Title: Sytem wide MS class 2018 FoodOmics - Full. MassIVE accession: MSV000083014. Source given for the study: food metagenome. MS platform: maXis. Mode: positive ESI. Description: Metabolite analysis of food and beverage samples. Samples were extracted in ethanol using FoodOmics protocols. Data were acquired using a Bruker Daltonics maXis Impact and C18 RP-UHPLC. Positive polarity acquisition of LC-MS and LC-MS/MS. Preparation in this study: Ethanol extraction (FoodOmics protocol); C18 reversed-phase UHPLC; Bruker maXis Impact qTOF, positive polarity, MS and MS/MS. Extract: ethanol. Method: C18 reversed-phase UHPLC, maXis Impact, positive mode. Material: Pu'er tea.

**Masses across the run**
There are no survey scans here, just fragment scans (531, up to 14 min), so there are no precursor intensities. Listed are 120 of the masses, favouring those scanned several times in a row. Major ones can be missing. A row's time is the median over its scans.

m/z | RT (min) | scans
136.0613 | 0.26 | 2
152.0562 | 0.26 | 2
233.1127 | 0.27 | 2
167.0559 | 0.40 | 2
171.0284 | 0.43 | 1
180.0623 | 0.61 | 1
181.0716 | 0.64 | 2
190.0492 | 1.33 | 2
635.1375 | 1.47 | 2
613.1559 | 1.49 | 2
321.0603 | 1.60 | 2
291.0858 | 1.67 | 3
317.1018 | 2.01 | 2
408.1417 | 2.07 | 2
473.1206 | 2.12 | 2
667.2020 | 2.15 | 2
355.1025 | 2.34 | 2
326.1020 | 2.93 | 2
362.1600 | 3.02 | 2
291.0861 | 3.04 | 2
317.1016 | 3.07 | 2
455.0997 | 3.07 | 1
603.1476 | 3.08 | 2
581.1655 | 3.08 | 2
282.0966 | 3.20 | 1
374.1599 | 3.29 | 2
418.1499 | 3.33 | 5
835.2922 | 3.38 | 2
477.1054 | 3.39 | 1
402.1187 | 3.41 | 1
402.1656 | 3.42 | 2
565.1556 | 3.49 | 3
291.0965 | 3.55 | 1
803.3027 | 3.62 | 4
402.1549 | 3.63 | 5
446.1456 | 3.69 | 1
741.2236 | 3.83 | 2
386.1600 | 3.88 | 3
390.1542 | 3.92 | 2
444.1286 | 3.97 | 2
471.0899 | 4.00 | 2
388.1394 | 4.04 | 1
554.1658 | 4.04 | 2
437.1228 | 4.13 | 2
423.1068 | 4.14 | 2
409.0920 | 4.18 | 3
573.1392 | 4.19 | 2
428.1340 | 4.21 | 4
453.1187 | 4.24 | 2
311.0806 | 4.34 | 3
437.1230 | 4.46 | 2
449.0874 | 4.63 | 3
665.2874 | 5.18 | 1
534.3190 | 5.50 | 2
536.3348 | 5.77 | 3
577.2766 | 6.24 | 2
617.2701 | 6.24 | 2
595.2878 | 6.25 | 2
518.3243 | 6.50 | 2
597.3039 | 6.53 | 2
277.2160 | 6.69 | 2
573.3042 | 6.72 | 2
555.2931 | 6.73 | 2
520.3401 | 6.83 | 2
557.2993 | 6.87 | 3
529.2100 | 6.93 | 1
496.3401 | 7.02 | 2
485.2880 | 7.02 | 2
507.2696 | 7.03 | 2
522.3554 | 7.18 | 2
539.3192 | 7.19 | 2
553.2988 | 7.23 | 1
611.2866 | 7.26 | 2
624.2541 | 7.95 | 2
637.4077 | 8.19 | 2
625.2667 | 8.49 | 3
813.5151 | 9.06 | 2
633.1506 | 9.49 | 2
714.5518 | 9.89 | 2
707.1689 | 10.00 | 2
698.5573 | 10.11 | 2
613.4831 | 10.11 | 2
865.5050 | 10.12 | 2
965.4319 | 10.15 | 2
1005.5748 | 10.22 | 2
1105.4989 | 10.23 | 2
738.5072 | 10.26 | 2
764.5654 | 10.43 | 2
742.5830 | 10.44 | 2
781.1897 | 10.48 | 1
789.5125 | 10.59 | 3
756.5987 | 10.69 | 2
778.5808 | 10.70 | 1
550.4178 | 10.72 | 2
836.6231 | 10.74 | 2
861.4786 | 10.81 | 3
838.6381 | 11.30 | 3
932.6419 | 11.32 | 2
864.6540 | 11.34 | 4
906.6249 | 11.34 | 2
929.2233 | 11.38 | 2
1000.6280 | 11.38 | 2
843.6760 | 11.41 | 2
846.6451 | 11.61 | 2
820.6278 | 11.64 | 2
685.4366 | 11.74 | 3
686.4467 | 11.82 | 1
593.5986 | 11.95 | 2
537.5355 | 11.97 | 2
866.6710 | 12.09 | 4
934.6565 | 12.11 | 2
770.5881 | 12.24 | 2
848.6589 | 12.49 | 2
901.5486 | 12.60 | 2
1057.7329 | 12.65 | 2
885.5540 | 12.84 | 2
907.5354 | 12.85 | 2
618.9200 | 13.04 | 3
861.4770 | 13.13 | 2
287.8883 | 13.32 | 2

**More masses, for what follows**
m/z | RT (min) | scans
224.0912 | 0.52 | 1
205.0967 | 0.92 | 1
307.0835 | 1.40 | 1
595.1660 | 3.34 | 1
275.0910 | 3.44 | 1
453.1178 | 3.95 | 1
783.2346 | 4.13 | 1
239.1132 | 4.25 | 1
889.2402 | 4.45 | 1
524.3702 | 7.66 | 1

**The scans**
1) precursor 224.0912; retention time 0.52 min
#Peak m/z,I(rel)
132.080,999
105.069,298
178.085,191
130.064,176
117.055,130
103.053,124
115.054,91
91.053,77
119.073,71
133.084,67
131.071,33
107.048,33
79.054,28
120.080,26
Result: [M+H]+ of C11H13NO4; best candidate, uncertain: 2-(carboxymethylamino)-3-phenylpropanoic acid, O=C(O)CNC(Cc1ccccc1)C(=O)O. Confidence 0.61. Class: Carboxylic acids and derivatives.
Chance of each structure for C11H13NO4 [M+H]+: 2-(carboxymethylamino)-3-phenylpropanoic acid, O=C(O)CNC(Cc1ccccc1)C(=O)O: 61%; none of these: 39%
Annotated peaks: m/z 91.053 C7H7+; m/z 103.053 C8H7+; m/z 105.069 C8H9+; m/z 115.054 C9H7+; m/z 117.055 C5H9O3+; m/z 130.064 C9H8N+ (C2H6O4 lost); m/z 132.080 C9H10N+ (C2H4O4 lost); m/z 178.085 C10H12NO2+ (CH2O2 lost)

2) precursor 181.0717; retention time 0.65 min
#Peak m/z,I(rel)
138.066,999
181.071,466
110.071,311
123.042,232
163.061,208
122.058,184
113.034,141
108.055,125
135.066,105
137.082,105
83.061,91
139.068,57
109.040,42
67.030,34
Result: Putatively Theobromine (C7H8N4O2, [M+H]+): Cn1cnc2c1c(=O)[nH]c(=O)n2C. (Organoheterocyclic compounds / Imidazopyrimidines).
Annotated peaks: m/z 83.061 C4H7N2+ (C3H2N2O2 lost); m/z 108.055 C5H6N3+ (C2H3NO2 lost); m/z 109.040 C5H5N2O+ (C2H4N2O lost); m/z 110.071 C5H8N3+ (C2HNO2 lost); m/z 113.034 C4H5N2O2+ (C3H4N2 lost); m/z 122.058 C5H6N4+•; m/z 123.042 C5H5N3O+•; m/z 135.066 C6H7N4+ (CH2O2 lost); m/z 137.082 C6H9N4+ (CO2 lost); m/z 138.066 C6H8N3O+ (HNCO lost); m/z 163.061 C7H7N4O+ (H2O lost); m/z 181.071 C7H9N4O2+ (precursor)

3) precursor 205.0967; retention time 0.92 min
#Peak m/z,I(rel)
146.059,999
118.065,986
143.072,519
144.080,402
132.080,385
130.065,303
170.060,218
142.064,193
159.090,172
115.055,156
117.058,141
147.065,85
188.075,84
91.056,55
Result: Level 2: Tryptophan | C11H12N2O2 | [M+H]+ | NC(Cc1c[nH]c2ccccc12)C(=O)O. Belongs to Organoheterocyclic compounds > Indoles and derivatives.
Annotated peaks: m/z 118.065 C8H8N+ (piece *c1c[nH]c2ccccc12); m/z 130.065 C9H8N+ indolylmethyl (quinolinium); m/z 132.080 C9H10N+ (piece *Cc1c[nH]c2ccccc12); m/z 142.064 C10H8N+ (CH5NO2 lost); m/z 143.072 C10H9N+•; m/z 144.080 C10H10N+ (CH3NO2 lost); m/z 146.059 C9H8NO+ (C2H5NO lost); m/z 159.090 C10H11N2+ tryptophan immonium; m/z 170.060 C11H8NO+ (H2O + NH3 lost)

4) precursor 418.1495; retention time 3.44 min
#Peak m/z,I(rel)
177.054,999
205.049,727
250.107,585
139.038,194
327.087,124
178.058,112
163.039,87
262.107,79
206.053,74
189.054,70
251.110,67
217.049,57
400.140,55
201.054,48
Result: C21H23NO8, seen as [M+H]+. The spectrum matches N-ethyl-2-pyrrolidinone substituted flavan-3-ols (three hydroxy groups on B-ring), CCN1C(=O)CCC1c1c(O)cc(O)c2c1OC(c1cc(O)c(O)c(O)c1)C(O)C2 (MSI level 2). Class: Phenylpropanoids and polyketides > Flavonoids.
Annotated peaks: m/z 139.038 C7H7O3+; m/z 163.039 C9H7O3+; m/z 177.054 C10H9O3+; m/z 189.054 C11H9O3+; m/z 201.054 C12H9O3+; m/z 205.049 C11H9O4+; m/z 217.049 C12H9O4+; m/z 250.107 C13H16NO4+

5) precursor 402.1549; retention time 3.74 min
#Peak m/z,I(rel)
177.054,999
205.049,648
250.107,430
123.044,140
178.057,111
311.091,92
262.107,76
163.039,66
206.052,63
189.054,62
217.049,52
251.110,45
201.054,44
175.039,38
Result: Level 2: Puerins I-IV | C21H23NO7 | [M+H]+ | CCN1C(=O)CCC1c1c(O)cc(O)c2c1OC(c1ccc(O)c(O)c1)C(O)C2. Class: Flavonoids.
Annotated peaks: m/z 123.044 C7H7O2+; m/z 163.039 C9H7O3+; m/z 175.039 C10H7O3+; m/z 177.054 C10H9O3+; m/z 189.054 C11H9O3+; m/z 205.049 C11H9O4+; m/z 250.107 C13H16NO4+; m/z 262.107 C14H16NO4+; m/z 311.091 C18H15O5+ (C3H9NO2 lost)

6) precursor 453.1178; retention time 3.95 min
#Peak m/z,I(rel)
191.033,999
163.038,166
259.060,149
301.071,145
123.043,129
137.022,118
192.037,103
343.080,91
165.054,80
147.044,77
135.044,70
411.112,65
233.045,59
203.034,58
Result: [M+H]+ of C24H20O9; best candidate, uncertain: Cinchonain-Ib, O=C1CC(c2ccc(O)c(O)c2)c2c(cc(O)c3c2OC(c2ccc(O)c(O)c2)C(O)C3)O1. Confidence 0.65. Class: Flavonoids.
Chance of each structure for C24H20O9 [M+H]+: Cinchonain-Ib, O=C1CC(c2ccc(O)c(O)c2)c2c(cc(O)c3c2OC(c2ccc(O)c(O)c2)C(O)C3)O1: 65%; cinchonain Id, O=C1CC(c2ccc(O)c(O)c2)c2c(O)cc3c(c2O1)CC(O)C(c1ccc(O)c(O)c1)O3: 5%; O=C1CC(c2ccc(O)c(O)c2)c2c(cc3c(c2O)CC(O)C(c2ccc(O)c(O)c2)O3)O1: 4%; none of these: 26%
Annotated peaks: m/z 123.043 C7H7O2+; m/z 135.044 C8H7O2+; m/z 137.022 C7H5O3+; m/z 147.044 C9H7O2+; m/z 163.038 C9H7O3+; m/z 165.054 C9H9O3+; m/z 191.033 C10H7O4+; m/z 203.034 C11H7O4+; m/z 233.045 C12H9O5+; m/z 259.060 C14H11O5+; m/z 301.071 C16H13O6+; m/z 343.080 C18H15O7+

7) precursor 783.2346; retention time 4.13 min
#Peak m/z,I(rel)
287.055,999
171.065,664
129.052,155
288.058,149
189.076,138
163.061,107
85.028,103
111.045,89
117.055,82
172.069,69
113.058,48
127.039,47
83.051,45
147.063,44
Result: Tentatively CC(=O)OC1C(C)OC(Oc2cc(O)c3c(=O)c(OC4OC(COC5OC(C)C(O)C(O)C5O)C(O)C(O)C4O)c(-c4ccc(O)cc4)oc3c2)C(O)C1O or a related isomer (C35H42O20, [M+H]+). Confidence 0.52. Class: Flavonoids.
Annotated peaks: m/z 85.028 C4H5O2+; m/z 111.045 C6H7O2+; m/z 117.055 C5H9O3+; m/z 127.039 C6H7O3+; m/z 163.061 C6H11O5+; m/z 171.065 C8H11O4+; m/z 189.076 C8H13O5+; m/z 287.055 C15H11O6+

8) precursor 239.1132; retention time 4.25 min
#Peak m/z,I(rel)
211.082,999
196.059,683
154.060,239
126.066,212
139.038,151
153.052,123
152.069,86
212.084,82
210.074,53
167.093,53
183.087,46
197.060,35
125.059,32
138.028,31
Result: [M+H]+ of C10H14N4O3; best candidate, uncertain: 8-Ethoxycaffeine, CCOc1nc2c(c(=O)n(C)c(=O)n2C)n1C. Confidence 0.69. Class: Imidazopyrimidines.
Chance of each structure for C10H14N4O3 [M+H]+: 8-Ethoxycaffeine, CCOc1nc2c(c(=O)n(C)c(=O)n2C)n1C: 69%; none of these: 31%
Annotated peaks: m/z 126.066 C5H8N3O+; m/z 153.052 C6H7N3O2+•; m/z 154.060 C6H8N3O2+ (C4H7NO lost); m/z 167.093 C7H11N4O+ (C3H4O2 lost); m/z 183.087 C7H11N4O2+ (C3H4O lost); m/z 196.059 C7H8N4O3+•; m/z 211.082 C8H11N4O3+ (C2H4 lost)

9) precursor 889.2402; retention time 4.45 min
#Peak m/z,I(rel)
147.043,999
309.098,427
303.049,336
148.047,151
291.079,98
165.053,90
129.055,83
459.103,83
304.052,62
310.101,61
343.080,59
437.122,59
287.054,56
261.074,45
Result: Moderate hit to camelliquercetiside C, CC1OC(OCC2OC(Oc3c(-c4ccc(O)c(O)c4)oc4cc(O)cc(O)c4c3=O)C(OC(=O)C=Cc3ccc(O)cc3)C(OC3OCC(O)C(O)C3O)C2O)C(O)C(O)C1O; C41H44O22 as [M+H]+. The formula is firmer than the structure. Class: Flavonoids.
Annotated peaks: m/z 129.055 C6H9O3+; m/z 147.043 C9H7O2+; m/z 165.053 C9H9O3+; m/z 303.049 C15H11O7+; m/z 309.098 C15H17O7+

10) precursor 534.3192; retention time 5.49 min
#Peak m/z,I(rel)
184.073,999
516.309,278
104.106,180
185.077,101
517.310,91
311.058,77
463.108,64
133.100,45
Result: Likely the lipid PC 18:2 (C26H48NO8P, [M+H]+). Confidence 0.84.
Annotated peaks: m/z 104.106 C5H14NO+; m/z 184.073 C5H15NO4P+; m/z 516.309 C26H47NO7P+ (H2O lost)

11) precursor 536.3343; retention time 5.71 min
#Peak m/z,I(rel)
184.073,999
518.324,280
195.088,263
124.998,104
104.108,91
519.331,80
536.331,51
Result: A weak lead: LPC 18:2;O, C26H50NO8P, [M+H]+. Confidence 0.90.
Annotated peaks: m/z 124.998 C2H6O4P+; m/z 184.073 C5H15NO4P+; m/z 195.088 C10H13NO3+•; m/z 518.324 C26H49NO7P+ (H2O lost); m/z 536.331 C26H51NO8P+ (precursor)

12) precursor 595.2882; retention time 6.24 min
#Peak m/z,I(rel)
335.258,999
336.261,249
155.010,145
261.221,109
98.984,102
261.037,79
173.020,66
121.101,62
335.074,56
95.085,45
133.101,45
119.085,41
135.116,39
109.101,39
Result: Likely the lipid LPI 18:3 (C27H47O12P, [M+H]+). Confidence 0.78.
Annotated peaks: m/z 95.085 C7H11+; m/z 98.984 H4O4P+; m/z 119.085 C9H11+; m/z 121.101 C9H13+; m/z 133.101 C10H13+; m/z 155.010 C3H8O5P+; m/z 173.020 C3H10O6P+; m/z 261.037 C6H14O9P+; m/z 261.221 C18H29O+; m/z 335.074 C9H20O11P+; m/z 335.258 C21H35O3+

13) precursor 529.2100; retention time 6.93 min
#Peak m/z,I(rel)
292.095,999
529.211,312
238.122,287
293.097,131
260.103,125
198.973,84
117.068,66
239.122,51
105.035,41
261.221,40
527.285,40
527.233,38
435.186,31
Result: C32H30N2O4, seen as [M+Na]+; assigned to Asperphenamate, O=C(NC(COC(=O)C(Cc1ccccc1)NC(=O)c1ccccc1)Cc1ccccc1)c1ccccc1. Confidence 0.96. Class: Carboxylic acids and derivatives.
Chance of each structure for C32H30N2O4 [M+Na]+: Asperphenamate, O=C(NC(COC(=O)C(Cc1ccccc1)NC(=O)c1ccccc1)Cc1ccccc1)c1ccccc1: 96%; none of these: 4%
Annotated peaks: m/z 238.122 C16H16NO+ (piece *CC(Cc1ccccc1)NC(=O)c1ccccc1); m/z 260.103 C16H15NNaO+; m/z 529.211 C32H30N2NaO4+ (precursor)

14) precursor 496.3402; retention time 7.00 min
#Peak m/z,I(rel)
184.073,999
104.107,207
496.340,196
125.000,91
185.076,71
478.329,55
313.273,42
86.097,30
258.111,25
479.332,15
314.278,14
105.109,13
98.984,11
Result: LPC 16:0, C24H50NO7P, [M+H]+; lysophosphatidylcholine by its class-specific fragments.
Annotated peaks: m/z 104.107 C5H14NO+; m/z 125.000 C2H6O4P+; m/z 184.073 C5H15NO4P+; m/z 313.273 C19H37O3+; m/z 478.329 C24H49NO6P+ (H2O lost); m/z 496.340 C24H51NO7P+ (precursor)

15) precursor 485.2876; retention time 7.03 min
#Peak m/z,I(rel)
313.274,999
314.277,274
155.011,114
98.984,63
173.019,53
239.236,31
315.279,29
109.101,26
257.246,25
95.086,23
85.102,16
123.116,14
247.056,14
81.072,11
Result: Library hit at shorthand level: LPG 16:0 | C22H45O9P | [M+H]+. The spectrum gives chain length, not branching or attachment site. Compound class: lysophosphatidylglycerol.
Annotated peaks: m/z 109.101 C8H13+; m/z 155.011 C3H8O5P+; m/z 173.019 C3H10O6P+; m/z 239.236 C16H31O+; m/z 247.056 C6H16O8P+; m/z 257.246 C16H33O2+; m/z 313.274 C19H37O3+

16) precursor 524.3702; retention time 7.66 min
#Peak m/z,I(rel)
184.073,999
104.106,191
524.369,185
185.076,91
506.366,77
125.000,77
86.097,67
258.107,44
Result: Level 3: LPC 18:0 | C26H54NO7P | [M+H]+.
Annotated peaks: m/z 86.097 C5H12N+; m/z 104.106 C5H14NO+; m/z 125.000 C2H6O4P+; m/z 184.073 C5H15NO4P+; m/z 524.369 C26H55NO7P+ (precursor)

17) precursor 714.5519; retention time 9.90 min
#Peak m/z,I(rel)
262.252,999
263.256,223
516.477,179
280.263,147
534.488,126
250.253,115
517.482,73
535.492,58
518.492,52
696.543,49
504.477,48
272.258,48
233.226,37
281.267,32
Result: A weak lead: HexCer 34:2;O3, C40H75NO9, [M+H]+. Confidence 0.53.
Annotated peaks: m/z 250.253 C17H32N+; m/z 262.252 C18H32N+; m/z 272.258 C16H34NO2+; m/z 280.263 C18H34NO+; m/z 504.477 C33H62NO2+; m/z 516.477 C34H62NO2+; m/z 518.492 C34H64NO2+; m/z 534.488 C34H64NO3+; m/z 696.543 C40H74NO8+ (H2O lost)

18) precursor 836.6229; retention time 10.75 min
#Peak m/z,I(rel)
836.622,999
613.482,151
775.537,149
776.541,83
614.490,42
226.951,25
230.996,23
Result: [M+Na]+ of HexCer 40:2;O4, C46H87NO10. Another ion of the same compound would help confirm this. Confidence 0.90.
Annotated peaks: m/z 613.482 C37H66NaO5+; m/z 614.490 C37H67NaO5+•; m/z 836.622 C46H87NNaO10+ (precursor)

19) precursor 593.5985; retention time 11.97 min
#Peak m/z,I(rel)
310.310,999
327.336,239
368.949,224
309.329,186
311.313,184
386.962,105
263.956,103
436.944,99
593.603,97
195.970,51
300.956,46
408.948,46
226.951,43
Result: [M+H]+ of C38H76N2O2; probably CCCCCCCCCCCCCCCCCC(=O)NCCNC(=O)CCCCCCCCCCCCCCCCC or a near isomer. Confidence 0.74. Class: Fatty Acyls.
Annotated peaks: m/z 310.310 C20H40NO+; m/z 327.336 C20H43N2O+; m/z 593.603 C38H77N2O2+ (precursor)

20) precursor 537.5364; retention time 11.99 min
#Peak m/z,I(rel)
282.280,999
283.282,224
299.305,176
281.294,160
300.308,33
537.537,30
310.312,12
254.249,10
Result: Tentatively N-[2-(hexadecanoylamino)ethyl]hexadecanamide, CCCCCCCCCCCCCCCC(=O)NCCNC(=O)CCCCCCCCCCCCCCC or a related isomer (C34H68N2O2, [M+H]+). Confidence 0.68. Class: Fatty Acyls.
Annotated peaks: m/z 281.294 C18H37N2+; m/z 282.280 C18H36NO+; m/z 299.305 C18H39N2O+; m/z 537.537 C34H69N2O2+ (precursor)

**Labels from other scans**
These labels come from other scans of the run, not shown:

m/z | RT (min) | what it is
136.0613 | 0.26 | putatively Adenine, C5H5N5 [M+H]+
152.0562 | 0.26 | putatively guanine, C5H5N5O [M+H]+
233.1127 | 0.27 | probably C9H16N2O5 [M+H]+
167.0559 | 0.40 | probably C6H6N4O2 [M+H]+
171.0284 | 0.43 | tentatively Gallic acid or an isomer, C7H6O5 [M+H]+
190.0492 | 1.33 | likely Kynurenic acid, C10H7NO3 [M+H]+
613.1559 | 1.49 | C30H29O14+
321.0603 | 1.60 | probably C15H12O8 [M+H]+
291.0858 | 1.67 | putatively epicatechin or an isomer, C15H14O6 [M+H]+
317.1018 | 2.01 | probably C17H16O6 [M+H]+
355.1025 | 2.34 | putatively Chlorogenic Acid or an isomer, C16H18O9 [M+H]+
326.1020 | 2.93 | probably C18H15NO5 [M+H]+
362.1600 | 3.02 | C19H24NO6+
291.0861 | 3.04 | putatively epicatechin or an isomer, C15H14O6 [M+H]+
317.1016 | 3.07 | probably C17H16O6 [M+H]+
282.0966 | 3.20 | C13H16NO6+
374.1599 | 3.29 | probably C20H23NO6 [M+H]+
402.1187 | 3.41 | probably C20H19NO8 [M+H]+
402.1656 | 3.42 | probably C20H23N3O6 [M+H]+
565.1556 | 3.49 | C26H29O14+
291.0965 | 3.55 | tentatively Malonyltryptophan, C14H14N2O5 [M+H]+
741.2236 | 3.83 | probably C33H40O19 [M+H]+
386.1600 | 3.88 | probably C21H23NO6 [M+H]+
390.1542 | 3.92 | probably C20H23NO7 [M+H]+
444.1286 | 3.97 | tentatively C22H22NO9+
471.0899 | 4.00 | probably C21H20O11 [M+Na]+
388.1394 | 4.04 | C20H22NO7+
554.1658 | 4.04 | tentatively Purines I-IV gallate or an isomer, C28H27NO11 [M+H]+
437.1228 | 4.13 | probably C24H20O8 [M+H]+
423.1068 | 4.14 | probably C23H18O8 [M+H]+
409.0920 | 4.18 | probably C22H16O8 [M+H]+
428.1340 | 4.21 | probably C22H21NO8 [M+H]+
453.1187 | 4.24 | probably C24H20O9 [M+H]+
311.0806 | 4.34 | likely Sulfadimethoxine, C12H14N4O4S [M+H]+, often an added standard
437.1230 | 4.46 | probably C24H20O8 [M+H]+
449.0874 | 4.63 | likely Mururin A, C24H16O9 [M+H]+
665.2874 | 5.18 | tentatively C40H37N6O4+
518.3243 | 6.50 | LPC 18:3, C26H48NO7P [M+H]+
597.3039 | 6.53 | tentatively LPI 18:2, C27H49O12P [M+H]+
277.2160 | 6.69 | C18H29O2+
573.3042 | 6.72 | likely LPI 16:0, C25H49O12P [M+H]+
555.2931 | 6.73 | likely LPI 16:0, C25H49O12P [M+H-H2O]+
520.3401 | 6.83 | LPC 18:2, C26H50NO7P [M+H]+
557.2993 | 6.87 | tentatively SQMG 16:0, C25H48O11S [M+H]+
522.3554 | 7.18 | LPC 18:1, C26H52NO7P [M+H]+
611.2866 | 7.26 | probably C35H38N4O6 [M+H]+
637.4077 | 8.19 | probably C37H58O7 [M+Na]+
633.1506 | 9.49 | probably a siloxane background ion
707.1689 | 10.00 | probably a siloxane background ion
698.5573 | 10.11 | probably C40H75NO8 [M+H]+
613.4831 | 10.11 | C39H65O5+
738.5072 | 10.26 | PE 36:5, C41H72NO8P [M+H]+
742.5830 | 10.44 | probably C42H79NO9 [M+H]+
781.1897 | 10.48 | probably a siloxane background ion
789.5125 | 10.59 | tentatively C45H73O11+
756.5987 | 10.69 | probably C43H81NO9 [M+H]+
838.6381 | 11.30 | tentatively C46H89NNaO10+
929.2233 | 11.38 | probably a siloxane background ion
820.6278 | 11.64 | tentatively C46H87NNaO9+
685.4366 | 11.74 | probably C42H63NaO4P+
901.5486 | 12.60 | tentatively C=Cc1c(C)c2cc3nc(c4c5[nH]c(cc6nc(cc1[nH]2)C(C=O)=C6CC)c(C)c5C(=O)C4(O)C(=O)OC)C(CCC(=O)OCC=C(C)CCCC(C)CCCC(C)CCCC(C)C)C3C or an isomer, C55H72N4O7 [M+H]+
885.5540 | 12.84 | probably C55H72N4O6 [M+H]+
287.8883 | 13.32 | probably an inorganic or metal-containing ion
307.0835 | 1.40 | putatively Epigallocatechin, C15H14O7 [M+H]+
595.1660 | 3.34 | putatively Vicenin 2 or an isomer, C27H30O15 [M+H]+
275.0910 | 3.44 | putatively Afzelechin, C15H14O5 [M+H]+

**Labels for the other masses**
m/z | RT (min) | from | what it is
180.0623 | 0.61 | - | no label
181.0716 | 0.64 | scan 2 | putatively Theobromine, C7H8N4O2 [M+H]+
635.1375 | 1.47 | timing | probably [2M+Na]+ of the molecule that gives 307.0835 (putatively Epigallocatechin)
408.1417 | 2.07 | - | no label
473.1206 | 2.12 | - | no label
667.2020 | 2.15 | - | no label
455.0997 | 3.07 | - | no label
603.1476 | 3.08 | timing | probably [2M+Na]+ of the molecule that gives 291.0861 (putatively epicatechin or an isomer)
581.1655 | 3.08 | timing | probably [2M+H]+ of the molecule that gives 291.0861 (putatively epicatechin or an isomer)
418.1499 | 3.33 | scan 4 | putatively N-ethyl-2-pyrrolidinone substituted flavan-3-ols (three hydroxy groups on B-ring), C21H23NO8 [M+H]+
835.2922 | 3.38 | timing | probably [2M+H]+ of the molecule that gives 418.1499 (C21H23NO8)
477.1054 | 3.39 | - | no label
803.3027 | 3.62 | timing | probably [2M+H]+ of the molecule that gives 402.1549 (putatively Puerins I-IV)
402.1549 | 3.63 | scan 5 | putatively Puerins I-IV, C21H23NO7 [M+H]+
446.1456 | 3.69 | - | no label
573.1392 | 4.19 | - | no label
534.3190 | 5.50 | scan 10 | likely PC 18:2, C26H48NO8P [M+H]+
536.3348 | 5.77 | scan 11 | tentatively LPC 18:2;O, C26H50NO8P [M+H]+
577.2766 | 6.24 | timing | probably [M+H-H2O]+ of the molecule that gives 595.2878 (likely LPI 18:3)
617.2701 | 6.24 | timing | probably [M+Na]+ of the molecule that gives 595.2878 (likely LPI 18:3)
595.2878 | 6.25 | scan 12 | likely LPI 18:3, C27H47O12P [M+H]+
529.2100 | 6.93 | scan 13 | Asperphenamate, C32H30N2O4 [M+Na]+
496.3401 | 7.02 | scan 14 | LPC 16:0, C24H50NO7P [M+H]+
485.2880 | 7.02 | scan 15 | putatively LPG 16:0, C22H45O9P [M+H]+
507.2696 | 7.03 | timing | probably [M+Na]+ of the molecule that gives 485.2880 (putatively LPG 16:0)
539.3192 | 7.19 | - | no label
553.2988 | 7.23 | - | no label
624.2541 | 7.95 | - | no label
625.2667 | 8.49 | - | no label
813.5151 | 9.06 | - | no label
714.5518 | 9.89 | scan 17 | tentatively HexCer 34:2;O3, C40H75NO9 [M+H]+
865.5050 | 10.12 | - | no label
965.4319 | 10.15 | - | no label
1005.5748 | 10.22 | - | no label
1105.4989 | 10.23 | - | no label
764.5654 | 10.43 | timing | probably [M+Na]+ of the molecule that gives 742.5830 (C42H79NO9)
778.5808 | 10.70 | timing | probably [M+Na]+ of the molecule that gives 756.5987 (C43H81NO9)
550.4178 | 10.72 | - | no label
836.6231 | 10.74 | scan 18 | likely HexCer 40:2;O4, C46H87NO10 [M+Na]+
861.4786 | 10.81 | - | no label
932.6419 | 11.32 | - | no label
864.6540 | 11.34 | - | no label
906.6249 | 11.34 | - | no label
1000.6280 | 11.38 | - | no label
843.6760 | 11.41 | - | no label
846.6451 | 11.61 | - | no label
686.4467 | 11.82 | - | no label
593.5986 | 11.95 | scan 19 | likely CCCCCCCCCCCCCCCCCC(=O)NCCNC(=O)CCCCCCCCCCCCCCCCC or an isomer, C38H76N2O2 [M+H]+, usually a lab contaminant
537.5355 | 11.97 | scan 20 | tentatively N-[2-(hexadecanoylamino)ethyl]hexadecanamide or an isomer, C34H68N2O2 [M+H]+, usually a lab contaminant
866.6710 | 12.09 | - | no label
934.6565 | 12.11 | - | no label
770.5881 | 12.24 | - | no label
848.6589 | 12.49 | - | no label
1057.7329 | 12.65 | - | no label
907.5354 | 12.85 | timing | probably [M+Na]+ of the molecule that gives 885.5540 (C55H72N4O6)
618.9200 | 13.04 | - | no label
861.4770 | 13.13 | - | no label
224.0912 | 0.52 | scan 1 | tentatively 2-(carboxymethylamino)-3-phenylpropanoic acid, C11H13NO4 [M+H]+
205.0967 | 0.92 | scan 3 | putatively Tryptophan, C11H12N2O2 [M+H]+
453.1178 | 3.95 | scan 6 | tentatively Cinchonain-Ib, C24H20O9 [M+H]+
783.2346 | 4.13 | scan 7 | tentatively CC(=O)OC1C(C)OC(Oc2cc(O)c3c(=O)c(OC4OC(COC5OC(C)C(O)C(O)C5O)C(O)C(O)C4O)c(-c4ccc(O)cc4)oc3c2)C(O)C1O or an isomer, C35H42O20 [M+H]+
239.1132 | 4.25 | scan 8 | tentatively 8-Ethoxycaffeine, C10H14N4O3 [M+H]+
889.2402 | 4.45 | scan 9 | tentatively camelliquercetiside C or an isomer, C41H44O22 [M+H]+
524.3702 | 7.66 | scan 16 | LPC 18:0, C26H54NO7P [M+H]+

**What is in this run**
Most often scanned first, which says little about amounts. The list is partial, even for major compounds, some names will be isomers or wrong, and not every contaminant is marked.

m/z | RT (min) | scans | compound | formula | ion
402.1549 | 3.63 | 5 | putatively Puerins I-IV | C21H23NO7 | [M+H]+
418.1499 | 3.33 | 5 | putatively N-ethyl-2-pyrrolidinone substituted flavan-3-ols (three hydroxy groups on B-ring) | C21H23NO8 | [M+H]+
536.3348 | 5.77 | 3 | tentatively LPC 18:2;O | C26H50NO8P | [M+H]+
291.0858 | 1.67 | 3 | putatively epicatechin or an isomer | C15H14O6 | [M+H]+
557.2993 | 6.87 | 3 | tentatively SQMG 16:0 | C25H48O11S | [M+H]+
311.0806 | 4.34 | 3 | likely Sulfadimethoxine, often an added standard | C12H14N4O4S | [M+H]+
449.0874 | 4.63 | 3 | likely Mururin A | C24H16O9 | [M+H]+
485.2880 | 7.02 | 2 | putatively LPG 16:0 | C22H45O9P | [M+H]+
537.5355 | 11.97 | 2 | tentatively N-[2-(hexadecanoylamino)ethyl]hexadecanamide or an isomer, usually a lab contaminant | C34H68N2O2 | [M+H]+
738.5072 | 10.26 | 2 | PE 36:5 | C41H72NO8P | [M+H]+
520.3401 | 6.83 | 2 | LPC 18:2 | C26H50NO7P | [M+H]+
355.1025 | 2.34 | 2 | putatively Chlorogenic Acid or an isomer | C16H18O9 | [M+H]+
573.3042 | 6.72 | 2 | likely LPI 16:0 | C25H49O12P | [M+H]+
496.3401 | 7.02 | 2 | LPC 16:0 | C24H50NO7P | [M+H]+
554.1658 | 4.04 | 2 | tentatively Purines I-IV gallate or an isomer | C28H27NO11 | [M+H]+
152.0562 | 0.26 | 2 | putatively guanine | C5H5N5O | [M+H]+
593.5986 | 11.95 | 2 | likely CCCCCCCCCCCCCCCCCC(=O)NCCNC(=O)CCCCCCCCCCCCCCCCC or an isomer, usually a lab contaminant | C38H76N2O2 | [M+H]+
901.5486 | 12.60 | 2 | tentatively C=Cc1c(C)c2cc3nc(c4c5[nH]c(cc6nc(cc1[nH]2)C(C=O)=C6CC)c(C)c5C(=O)C4(O)C(=O)OC)C(CCC(=O)OCC=C(C)CCCC(C)CCCC(C)CCCC(C)C)C3C or an isomer | C55H72N4O7 | [M+H]+
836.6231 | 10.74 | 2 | likely HexCer 40:2;O4 | C46H87NO10 | [M+Na]+
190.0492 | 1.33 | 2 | likely Kynurenic acid | C10H7NO3 | [M+H]+
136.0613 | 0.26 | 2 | putatively Adenine | C5H5N5 | [M+H]+
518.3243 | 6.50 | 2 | LPC 18:3 | C26H48NO7P | [M+H]+
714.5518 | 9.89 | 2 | tentatively HexCer 34:2;O3 | C40H75NO9 | [M+H]+
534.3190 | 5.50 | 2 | likely PC 18:2 | C26H48NO8P | [M+H]+
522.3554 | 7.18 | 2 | LPC 18:1 | C26H52NO7P | [M+H]+
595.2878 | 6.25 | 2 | likely LPI 18:3 | C27H47O12P | [M+H]+
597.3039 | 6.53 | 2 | tentatively LPI 18:2 | C27H49O12P | [M+H]+
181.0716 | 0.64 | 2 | putatively Theobromine | C7H8N4O2 | [M+H]+
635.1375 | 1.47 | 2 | putatively Epigallocatechin | C15H14O7 | probably [2M+Na]+
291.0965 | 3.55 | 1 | tentatively Malonyltryptophan | C14H14N2O5 | [M+H]+
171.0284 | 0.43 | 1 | tentatively Gallic acid or an isomer | C7H6O5 | [M+H]+
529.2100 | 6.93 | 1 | Asperphenamate | C32H30N2O4 | [M+Na]+
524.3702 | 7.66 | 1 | LPC 18:0 | C26H54NO7P | [M+H]+
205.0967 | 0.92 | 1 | putatively Tryptophan | C11H12N2O2 | [M+H]+
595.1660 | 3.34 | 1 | putatively Vicenin 2 or an isomer | C27H30O15 | [M+H]+
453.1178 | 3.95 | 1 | tentatively Cinchonain-Ib | C24H20O9 | [M+H]+
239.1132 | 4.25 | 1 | tentatively 8-Ethoxycaffeine | C10H14N4O3 | [M+H]+
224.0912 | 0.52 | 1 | tentatively 2-(carboxymethylamino)-3-phenylpropanoic acid | C11H13NO4 | [M+H]+
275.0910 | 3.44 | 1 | putatively Afzelechin | C15H14O5 | [M+H]+
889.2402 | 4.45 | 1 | tentatively camelliquercetiside C or an isomer | C41H44O22 | [M+H]+
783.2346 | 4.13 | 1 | tentatively CC(=O)OC1C(C)OC(Oc2cc(O)c3c(=O)c(OC4OC(COC5OC(C)C(O)C(O)C5O)C(O)C(O)C4O)c(-c4ccc(O)cc4)oc3c2)C(O)C1O or an isomer | C35H42O20 | [M+H]+